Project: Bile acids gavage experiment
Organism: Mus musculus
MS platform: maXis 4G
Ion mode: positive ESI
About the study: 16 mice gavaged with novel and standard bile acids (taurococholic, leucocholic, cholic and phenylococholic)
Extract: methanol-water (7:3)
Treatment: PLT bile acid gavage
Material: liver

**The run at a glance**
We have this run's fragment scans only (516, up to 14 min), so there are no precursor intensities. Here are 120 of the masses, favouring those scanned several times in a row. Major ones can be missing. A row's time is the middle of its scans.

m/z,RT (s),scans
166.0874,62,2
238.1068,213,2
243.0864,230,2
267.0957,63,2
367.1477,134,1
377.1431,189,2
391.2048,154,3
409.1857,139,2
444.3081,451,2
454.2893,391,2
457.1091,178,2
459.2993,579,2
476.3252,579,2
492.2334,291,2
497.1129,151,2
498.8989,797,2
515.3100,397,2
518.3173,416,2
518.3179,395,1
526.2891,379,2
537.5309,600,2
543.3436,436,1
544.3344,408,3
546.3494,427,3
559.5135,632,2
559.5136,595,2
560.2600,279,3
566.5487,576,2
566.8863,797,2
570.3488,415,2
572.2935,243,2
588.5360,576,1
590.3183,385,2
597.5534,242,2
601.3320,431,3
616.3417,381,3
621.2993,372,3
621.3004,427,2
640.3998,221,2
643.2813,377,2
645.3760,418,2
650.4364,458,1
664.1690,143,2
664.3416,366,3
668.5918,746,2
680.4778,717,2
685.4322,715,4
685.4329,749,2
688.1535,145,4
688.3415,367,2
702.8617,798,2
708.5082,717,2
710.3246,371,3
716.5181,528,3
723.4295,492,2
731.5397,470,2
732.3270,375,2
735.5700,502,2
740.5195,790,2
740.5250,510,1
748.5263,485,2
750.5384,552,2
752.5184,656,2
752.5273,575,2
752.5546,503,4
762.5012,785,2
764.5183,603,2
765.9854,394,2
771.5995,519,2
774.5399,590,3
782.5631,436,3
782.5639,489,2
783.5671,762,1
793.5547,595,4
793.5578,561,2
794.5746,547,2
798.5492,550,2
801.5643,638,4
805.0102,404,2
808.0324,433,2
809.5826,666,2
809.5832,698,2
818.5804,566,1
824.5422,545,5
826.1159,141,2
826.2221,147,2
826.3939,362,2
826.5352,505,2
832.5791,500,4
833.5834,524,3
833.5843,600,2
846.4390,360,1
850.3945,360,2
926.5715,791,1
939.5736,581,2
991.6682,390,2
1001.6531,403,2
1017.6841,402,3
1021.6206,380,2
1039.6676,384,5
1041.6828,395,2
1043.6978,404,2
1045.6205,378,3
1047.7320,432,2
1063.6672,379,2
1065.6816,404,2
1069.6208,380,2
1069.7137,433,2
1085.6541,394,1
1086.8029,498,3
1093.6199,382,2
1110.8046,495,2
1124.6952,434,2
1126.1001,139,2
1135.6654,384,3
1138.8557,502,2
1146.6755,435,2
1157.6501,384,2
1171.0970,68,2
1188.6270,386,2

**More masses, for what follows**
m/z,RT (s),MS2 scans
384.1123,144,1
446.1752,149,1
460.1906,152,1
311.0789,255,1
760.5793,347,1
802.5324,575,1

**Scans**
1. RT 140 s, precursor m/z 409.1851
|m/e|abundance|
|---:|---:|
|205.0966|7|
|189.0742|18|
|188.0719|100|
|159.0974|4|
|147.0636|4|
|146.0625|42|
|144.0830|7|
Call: Ion C22H25N4O4+, likely [M+H]+ of C22H24N4O4; structure open. A better scan would help confirm this. (p = 0.74).
Peak assignments:
188.0719 C11H10NO2+

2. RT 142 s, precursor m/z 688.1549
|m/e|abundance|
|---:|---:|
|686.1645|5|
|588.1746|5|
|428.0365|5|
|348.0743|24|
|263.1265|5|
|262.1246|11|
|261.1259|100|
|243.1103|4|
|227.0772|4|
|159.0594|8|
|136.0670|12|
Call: Best structure, with high confidence: 3'-Dephosphocoenzyme A, CC(C)(COP(=O)(O)OP(=O)(O)OCC1OC(n2cnc3c(N)ncnc32)C(O)C1O)C(O)C(=O)NCCC(=O)NCCS (C21H35N7O13P2S, [M+H]+). (p = 0.96).
Ranked candidates for C21H35N7O13P2S [M+H]+:
3'-Dephosphocoenzyme A, CC(C)(COP(=O)(O)OP(=O)(O)OCC1OC(n2cnc3c(N)ncnc32)C(O)C1O)C(O)C(=O)NCCC(=O)NCCS 0.96
not listed 0.04
Peak assignments:
159.0594 C6H11N2OS+

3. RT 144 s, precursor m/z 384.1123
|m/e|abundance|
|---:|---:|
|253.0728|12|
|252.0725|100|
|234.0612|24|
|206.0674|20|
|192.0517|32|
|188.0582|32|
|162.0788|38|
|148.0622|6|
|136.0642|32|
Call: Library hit: S-N6-succinyladenosine; C14H17N5O8; [M+H]+; O=C(O)CC(Nc1ncnc2c1ncn2C1OC(CO)C(O)C1O)C(=O)O.
Peak assignments:
136.0642 C7H8N2O+•
148.0622 C6H6N5+
162.0788 C7H8N5+
188.0582 C8H6N5O+
234.0612 C8H12NO7+
252.0725 C8H14NO8+

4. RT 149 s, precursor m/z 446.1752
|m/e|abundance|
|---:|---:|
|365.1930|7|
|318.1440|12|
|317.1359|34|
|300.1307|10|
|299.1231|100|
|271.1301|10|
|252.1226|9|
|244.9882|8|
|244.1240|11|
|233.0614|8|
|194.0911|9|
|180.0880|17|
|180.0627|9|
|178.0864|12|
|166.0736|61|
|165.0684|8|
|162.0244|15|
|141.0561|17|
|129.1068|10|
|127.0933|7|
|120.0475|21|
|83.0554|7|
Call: Likely Tetrahydrofolic acid, Nc1nc2c(c(=O)[nH]1)NC(CNc1ccc(C(=O)NC(CCC(=O)O)C(=O)O)cc1)CN2 (C19H23N7O6, [M+H]+). (p = 0.78).
Ranked candidates for C19H23N7O6 [M+H]+:
Tetrahydrofolic acid, Nc1nc2c(c(=O)[nH]1)NC(CNc1ccc(C(=O)NC(CCC(=O)O)C(=O)O)cc1)CN2 0.78
not listed 0.22
Peak assignments:
141.0561 C7H9O3+
166.0736 C6H8N5O+
178.0864 C10H12NO2+
271.1301 C12H19N2O5+
299.1231 C11H17N5O5+•
300.1307 C11H18N5O5+
318.1440 C14H18N6O3+•

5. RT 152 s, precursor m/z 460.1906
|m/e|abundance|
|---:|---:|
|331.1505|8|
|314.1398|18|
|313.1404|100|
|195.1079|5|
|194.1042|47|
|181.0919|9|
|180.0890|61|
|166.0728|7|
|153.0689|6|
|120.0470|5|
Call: Best structure, with high confidence: 5-methyltetrahydrofolic acid, CN1c2c(nc(N)[nH]c2=O)NCC1CNc1ccc(C(=O)NC(CCC(=O)O)C(=O)O)cc1 (C20H25N7O6, [M+H]+). (p = 0.93).
Ranked candidates for C20H25N7O6 [M+H]+:
5-methyltetrahydrofolic acid, CN1c2c(nc(N)[nH]c2=O)NCC1CNc1ccc(C(=O)NC(CCC(=O)O)C(=O)O)cc1 0.93
not listed 0.07
Peak assignments:
180.0890 C7H10N5O+
313.1404 C14H21N2O6+

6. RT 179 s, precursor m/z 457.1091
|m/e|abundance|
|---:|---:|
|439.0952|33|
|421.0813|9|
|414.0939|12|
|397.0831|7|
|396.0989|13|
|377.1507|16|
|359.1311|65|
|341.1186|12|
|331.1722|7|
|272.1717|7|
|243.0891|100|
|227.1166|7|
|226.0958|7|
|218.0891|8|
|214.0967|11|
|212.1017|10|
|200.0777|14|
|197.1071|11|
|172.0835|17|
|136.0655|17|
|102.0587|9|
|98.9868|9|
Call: [M+H]+ of C17H21N4O9P; best candidate, uncertain: flavin mononucleotide, Cc1cc2nc3c(O)nc(=O)nc-3n(CC(O)C(O)C(O)COP(=O)(O)O)c2cc1C.

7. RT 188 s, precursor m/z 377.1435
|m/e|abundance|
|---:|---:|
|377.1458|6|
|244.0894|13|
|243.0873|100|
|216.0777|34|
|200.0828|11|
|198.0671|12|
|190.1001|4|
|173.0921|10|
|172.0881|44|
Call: [M+H]+ of C17H20N4O6. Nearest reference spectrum Riboflavin, Cc1cc2nc3c(=O)[nH]c(=O)nc-3n(CC(O)C(O)C(O)CO)c2cc1C; the fit is partial, so an isomer is as likely.
Peak assignments:
172.0881 C10H10N3+
198.0671 C11H8N3O+
200.0828 C11H10N3O+
216.0777 C11H10N3O2+
243.0873 C11H15O6+
377.1458 precursor

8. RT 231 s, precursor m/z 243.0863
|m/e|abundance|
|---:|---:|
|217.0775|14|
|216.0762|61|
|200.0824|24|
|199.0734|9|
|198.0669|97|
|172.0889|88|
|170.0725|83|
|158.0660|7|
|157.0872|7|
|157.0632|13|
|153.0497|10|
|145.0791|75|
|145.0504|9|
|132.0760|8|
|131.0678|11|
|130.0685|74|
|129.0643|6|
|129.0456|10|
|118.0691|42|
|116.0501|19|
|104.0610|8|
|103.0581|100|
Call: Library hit: lumichrome; C12H10N4O2; [M+H]+; Cc1cc2nc3[nH]c(=O)[nH]c(=O)c3nc2cc1C.
Peak assignments:
116.0501 C8H6N+
157.0632 C9H7N3+•
170.0725 C10H8N3+ loss of C2H3NO2
198.0669 C11H8N3O+ loss of CH3NO
200.0824 C11H10N3O+ loss of HNCO

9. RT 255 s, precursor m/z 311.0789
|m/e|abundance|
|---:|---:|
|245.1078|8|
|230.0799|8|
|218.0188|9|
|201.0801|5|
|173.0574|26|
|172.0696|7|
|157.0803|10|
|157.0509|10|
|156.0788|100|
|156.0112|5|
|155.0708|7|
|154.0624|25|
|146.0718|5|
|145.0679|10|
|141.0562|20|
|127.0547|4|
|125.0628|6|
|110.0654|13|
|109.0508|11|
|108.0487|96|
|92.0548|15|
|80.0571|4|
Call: Likely Sulfadimethoxine, COc1cc(NS(=O)(=O)c2ccc(N)cc2)nc(OC)n1 (C12H14N4O4S, [M+H]+). (p = 0.77).
Ranked candidates for C12H14N4O4S [M+H]+:
Sulfadimethoxine, COc1cc(NS(=O)(=O)c2ccc(N)cc2)nc(OC)n1 0.77
Sulfadoxine, COc1ncnc(NS(=O)(=O)c2ccc(N)cc2)c1OC 0.08
sulphamoprine, COc1cc(OC)nc(NS(=O)(=O)c2ccc(N)cc2)n1 0.07
not listed 0.08
Peak assignments:
108.0487 C3H10NOS+
127.0547 C10H7+
141.0562 C7H9O3+
146.0718 C8H8N3+
154.0624 C6H8N3O2+
155.0708 C8H11O3+
156.0112 C6H6NO2S+
173.0574 C6H9N2O4+

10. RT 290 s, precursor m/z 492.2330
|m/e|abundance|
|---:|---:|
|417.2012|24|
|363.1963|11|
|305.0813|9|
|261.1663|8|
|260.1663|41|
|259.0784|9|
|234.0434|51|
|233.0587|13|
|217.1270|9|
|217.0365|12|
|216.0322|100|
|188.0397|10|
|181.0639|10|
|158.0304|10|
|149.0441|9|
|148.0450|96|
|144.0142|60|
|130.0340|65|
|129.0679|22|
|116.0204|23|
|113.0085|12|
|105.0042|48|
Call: Ion C21H38N3O8S+, likely [M+H]+ of C21H37N3O8S; structure open. (p = 0.96). Class: Carboxylic acids and derivatives.
Ranked candidates for C21H37N3O8S [M+H]+:
CCCCCCCCOC(=O)CCSCC(NC(=O)CCC(N)C(=O)O)C(=O)NCC(=O)O (in silico) 0.11
CCCCC(CC)COC(=O)CCSCC(NC(=O)CCC(N)C(=O)O)C(=O)NCC(=O)O (in silico) 0.06
not listed 0.83
Peak assignments:
158.0304 C2H8NO7+
181.0639 C11H7N3+•
217.1270 C11H21O2S+
260.1663 C16H22NO2+
305.0813 C11H17N2O6S+
363.1963 C16H31N2O5S+

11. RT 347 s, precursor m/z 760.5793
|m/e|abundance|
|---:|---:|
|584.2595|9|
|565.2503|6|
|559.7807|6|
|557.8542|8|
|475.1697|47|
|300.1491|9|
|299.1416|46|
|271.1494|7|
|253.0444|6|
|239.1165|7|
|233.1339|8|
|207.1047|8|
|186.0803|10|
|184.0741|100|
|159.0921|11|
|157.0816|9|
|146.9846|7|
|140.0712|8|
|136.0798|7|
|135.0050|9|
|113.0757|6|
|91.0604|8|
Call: Likely the lipid PC 34:1 (C42H82NO8P, [M+H]+). (p = 0.76).
Peak assignments:
140.0712 C7H10NO2+
146.9846 C4H4O4P+
233.1339 C18H17+
271.1494 C21H19+
299.1416 C15H24O4P+

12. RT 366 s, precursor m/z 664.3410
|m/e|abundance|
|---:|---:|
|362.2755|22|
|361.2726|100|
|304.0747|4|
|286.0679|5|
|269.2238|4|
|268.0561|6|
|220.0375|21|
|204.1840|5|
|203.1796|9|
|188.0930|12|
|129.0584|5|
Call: Ion C31H55NO12P+, likely [M+H]+ of C31H54NO12P; structure open.

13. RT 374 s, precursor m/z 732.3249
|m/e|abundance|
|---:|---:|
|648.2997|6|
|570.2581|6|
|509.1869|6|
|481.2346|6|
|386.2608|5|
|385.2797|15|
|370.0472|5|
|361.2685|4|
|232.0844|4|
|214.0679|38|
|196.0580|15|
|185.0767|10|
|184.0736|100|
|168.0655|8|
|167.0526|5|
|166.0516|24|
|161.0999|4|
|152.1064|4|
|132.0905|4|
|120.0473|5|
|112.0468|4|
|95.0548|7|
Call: Level 4: C39H44F3N7O2S | [M+H]+.
Peak assignments:
161.0999 C8H17OS+

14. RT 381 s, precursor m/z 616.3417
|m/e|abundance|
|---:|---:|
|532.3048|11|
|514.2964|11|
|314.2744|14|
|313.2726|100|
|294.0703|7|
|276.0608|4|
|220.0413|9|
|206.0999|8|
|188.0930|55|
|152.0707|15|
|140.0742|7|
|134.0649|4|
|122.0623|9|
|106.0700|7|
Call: Ion C27H55NO12P+, likely [M+H]+ of C27H54NO12P; structure open.

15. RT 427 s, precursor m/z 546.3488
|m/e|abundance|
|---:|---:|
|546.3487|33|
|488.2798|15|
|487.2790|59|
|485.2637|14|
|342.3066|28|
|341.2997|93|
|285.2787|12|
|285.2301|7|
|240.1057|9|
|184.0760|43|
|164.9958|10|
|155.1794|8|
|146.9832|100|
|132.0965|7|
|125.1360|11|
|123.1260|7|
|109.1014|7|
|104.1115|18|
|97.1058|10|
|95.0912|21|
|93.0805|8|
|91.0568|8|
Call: Likely the lipid LPC 18:0 (C26H54NO7P, [M+Na]+).

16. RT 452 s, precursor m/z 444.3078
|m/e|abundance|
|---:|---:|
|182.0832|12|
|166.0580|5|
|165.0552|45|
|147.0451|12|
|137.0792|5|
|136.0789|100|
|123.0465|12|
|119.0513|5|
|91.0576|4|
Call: C27H41NO4, seen as [M+H]+: FA 18:2 amide of tyrosine.
Peak assignments:
147.0451 C9H7O2+
165.0552 C9H9O3+

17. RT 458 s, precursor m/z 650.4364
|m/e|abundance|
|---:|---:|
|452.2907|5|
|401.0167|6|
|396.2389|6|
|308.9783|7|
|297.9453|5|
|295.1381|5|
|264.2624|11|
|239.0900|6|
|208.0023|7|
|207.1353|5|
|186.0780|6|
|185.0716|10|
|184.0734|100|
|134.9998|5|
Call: Likely the lipid PS O-27:1 (C33H64NO9P, [M+H]+). (p = 0.72).
Peak assignments:
208.0023 C5H7NO6P+

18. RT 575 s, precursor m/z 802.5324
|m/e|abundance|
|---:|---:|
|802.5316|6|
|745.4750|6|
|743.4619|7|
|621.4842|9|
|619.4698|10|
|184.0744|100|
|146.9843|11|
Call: Likely the lipid PC 38:8 (C46H76NO8P, [M+H]+). (p = 0.80).
Peak assignments:
146.9843 C4H4O4P+

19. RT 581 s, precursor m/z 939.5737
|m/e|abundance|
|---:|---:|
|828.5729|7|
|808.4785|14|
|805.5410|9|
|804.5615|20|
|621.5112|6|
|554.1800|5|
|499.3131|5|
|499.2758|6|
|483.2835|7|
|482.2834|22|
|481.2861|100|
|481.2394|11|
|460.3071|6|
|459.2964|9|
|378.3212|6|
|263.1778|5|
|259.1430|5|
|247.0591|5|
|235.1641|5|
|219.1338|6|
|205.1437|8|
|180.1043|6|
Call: Ion C56H86NaO6P2+, likely [2M+Na]+ of C28H43O3P; structure open. (p = 0.81). Class: Benzene and substituted derivatives. This ion alone may not settle the call.
Peak assignments:
482.2834 C33H38O3+•
808.4785 C49H71NaO4P2+•

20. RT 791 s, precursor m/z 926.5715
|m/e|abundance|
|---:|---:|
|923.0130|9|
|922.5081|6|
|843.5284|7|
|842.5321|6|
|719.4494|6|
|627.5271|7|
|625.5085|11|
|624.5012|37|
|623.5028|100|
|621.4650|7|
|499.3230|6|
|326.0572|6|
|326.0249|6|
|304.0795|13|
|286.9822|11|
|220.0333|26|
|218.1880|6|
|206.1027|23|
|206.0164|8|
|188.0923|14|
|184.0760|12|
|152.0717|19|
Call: [M+H]+ of C49H84NO13P; a weak lead is CCC=CCC=CCC=CCC=CCC=CCC=CCCC(=O)OC(COC(=O)CCCCCCCCCCCCCCC)COP(=O)(O)OCCNCC1(O)OCC(O)C(O)C1O or something close to it. (p = 0.52).
Peak assignments:
152.0717 C8H10NO2+
188.0923 C8H14NO4+
206.1027 C8H16NO5+
304.0795 C12H16O9+•
499.3230 C34H43O3+
623.5028 C34H72O7P+

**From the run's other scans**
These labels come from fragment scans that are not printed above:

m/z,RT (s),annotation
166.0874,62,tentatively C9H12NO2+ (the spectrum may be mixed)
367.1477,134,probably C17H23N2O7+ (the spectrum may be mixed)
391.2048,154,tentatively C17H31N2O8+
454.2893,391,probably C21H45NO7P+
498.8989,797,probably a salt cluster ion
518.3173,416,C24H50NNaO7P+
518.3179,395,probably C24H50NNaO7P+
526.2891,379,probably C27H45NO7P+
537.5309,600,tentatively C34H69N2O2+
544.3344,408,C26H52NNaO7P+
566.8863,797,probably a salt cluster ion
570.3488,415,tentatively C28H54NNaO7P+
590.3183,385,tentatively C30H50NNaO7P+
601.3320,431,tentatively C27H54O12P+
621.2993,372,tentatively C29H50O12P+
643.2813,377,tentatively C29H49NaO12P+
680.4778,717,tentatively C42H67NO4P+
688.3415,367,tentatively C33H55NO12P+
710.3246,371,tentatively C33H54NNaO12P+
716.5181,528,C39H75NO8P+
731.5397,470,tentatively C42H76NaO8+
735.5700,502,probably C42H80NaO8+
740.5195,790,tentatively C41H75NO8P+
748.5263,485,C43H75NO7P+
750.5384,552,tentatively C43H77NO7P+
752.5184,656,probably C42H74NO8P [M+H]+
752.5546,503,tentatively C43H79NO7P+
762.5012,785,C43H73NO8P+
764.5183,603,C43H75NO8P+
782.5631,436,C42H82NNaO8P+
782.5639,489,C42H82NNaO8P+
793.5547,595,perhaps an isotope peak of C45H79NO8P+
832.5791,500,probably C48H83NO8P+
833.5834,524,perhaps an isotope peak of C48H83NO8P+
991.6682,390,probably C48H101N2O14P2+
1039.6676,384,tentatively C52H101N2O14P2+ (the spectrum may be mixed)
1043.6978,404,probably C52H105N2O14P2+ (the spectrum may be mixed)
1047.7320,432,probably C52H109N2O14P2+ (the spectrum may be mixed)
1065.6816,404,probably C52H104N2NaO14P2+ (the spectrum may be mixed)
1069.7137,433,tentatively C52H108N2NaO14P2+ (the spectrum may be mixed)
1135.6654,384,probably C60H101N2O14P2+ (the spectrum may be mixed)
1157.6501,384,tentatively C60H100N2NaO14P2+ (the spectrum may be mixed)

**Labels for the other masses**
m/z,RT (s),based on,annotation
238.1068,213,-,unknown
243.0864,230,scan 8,"putatively lumichrome, C12H10N4O2 [M+H]+"
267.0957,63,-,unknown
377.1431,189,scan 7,"tentatively Riboflavin or an isomer, C17H20N4O6 [M+H]+"
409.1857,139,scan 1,probably C22H24N4O4 [M+H]+
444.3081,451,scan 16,"putatively FA 18:2 amide of tyrosine, C27H41NO4 [M+H]+"
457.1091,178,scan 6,"tentatively flavin mononucleotide, C17H21N4O9P [M+H]+"
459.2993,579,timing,probably [M+H]+ of the molecule that gives 939.5736 (C28H43O3P)
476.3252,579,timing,probably [M+NH4]+ of the molecule that gives 939.5736 (C28H43O3P)
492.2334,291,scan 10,probably C21H37N3O8S [M+H]+
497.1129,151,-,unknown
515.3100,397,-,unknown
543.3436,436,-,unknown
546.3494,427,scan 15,"likely LPC 18:0, C26H54NO7P [M+Na]+"
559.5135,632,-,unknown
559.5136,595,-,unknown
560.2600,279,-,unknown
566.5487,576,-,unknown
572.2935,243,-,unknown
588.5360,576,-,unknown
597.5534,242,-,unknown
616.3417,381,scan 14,probably C27H54NO12P [M+H]+
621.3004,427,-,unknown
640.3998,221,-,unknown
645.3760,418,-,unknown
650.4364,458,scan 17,"likely PS O-27:1, C33H64NO9P [M+H]+"
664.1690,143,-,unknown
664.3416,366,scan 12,probably C31H54NO12P [M+H]+
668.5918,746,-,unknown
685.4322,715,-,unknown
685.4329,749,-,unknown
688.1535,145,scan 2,"3'-Dephosphocoenzyme A, C21H35N7O13P2S [M+H]+"
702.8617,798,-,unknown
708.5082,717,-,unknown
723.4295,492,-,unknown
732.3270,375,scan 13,probably C39H44F3N7O2S [M+H]+
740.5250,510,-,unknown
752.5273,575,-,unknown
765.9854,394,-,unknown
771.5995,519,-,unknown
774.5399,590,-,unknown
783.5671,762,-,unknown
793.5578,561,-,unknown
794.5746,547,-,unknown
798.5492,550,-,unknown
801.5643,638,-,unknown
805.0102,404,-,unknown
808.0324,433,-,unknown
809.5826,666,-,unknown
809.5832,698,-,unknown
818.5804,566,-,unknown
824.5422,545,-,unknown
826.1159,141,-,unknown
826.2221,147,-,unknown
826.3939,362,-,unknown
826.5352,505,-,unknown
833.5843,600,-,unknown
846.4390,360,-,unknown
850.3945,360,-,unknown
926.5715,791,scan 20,"tentatively CCC=CCC=CCC=CCC=CCC=CCC=CCCC(=O)OC(COC(=O)CCCCCCCCCCCCCCC)COP(=O)(O)OCCNCC1(O)OCC(O)C(O)C1O or an isomer, C49H84NO13P [M+H]+"
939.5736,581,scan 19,probably C28H43O3P [2M+Na]+
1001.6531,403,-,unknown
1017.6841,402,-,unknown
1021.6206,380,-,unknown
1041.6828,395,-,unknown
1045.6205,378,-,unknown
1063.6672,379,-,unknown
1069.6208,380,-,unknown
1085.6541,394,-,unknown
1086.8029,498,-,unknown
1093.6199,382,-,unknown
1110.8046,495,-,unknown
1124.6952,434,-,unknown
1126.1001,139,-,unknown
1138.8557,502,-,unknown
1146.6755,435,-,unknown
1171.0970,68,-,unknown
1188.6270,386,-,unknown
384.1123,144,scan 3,"putatively S-N6-succinyladenosine, C14H17N5O8 [M+H]+"
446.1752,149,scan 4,"likely Tetrahydrofolic acid, C19H23N7O6 [M+H]+"
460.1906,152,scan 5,"5-methyltetrahydrofolic acid, C20H25N7O6 [M+H]+"
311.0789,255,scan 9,"likely Sulfadimethoxine, C12H14N4O4S [M+H]+, often an added standard"
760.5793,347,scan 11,"likely PC 34:1, C42H82NO8P [M+H]+"
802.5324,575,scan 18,"likely PC 38:8, C46H76NO8P [M+H]+"

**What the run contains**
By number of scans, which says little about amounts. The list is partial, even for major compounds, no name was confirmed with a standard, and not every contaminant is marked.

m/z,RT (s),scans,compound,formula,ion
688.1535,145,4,3'-Dephosphocoenzyme A,C21H35N7O13P2S,[M+H]+
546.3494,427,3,likely LPC 18:0,C26H54NO7P,[M+Na]+
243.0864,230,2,putatively lumichrome,C12H10N4O2,[M+H]+
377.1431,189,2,tentatively Riboflavin or an isomer,C17H20N4O6,[M+H]+
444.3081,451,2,putatively FA 18:2 amide of tyrosine,C27H41NO4,[M+H]+
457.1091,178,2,tentatively flavin mononucleotide,C17H21N4O9P,[M+H]+
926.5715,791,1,tentatively CCC=CCC=CCC=CCC=CCC=CCC=CCCC(=O)OC(COC(=O)CCCCCCCCCCCCCCC)COP(=O)(O)OCCNCC1(O)OCC(O)C(O)C1O or an isomer,C49H84NO13P,[M+H]+
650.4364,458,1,likely PS O-27:1,C33H64NO9P,[M+H]+
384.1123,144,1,putatively S-N6-succinyladenosine,C14H17N5O8,[M+H]+
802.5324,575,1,likely PC 38:8,C46H76NO8P,[M+H]+
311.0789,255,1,"likely Sulfadimethoxine, often an added standard",C12H14N4O4S,[M+H]+
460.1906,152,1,5-methyltetrahydrofolic acid,C20H25N7O6,[M+H]+
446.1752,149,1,likely Tetrahydrofolic acid,C19H23N7O6,[M+H]+
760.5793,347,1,likely PC 34:1,C42H82NO8P,[M+H]+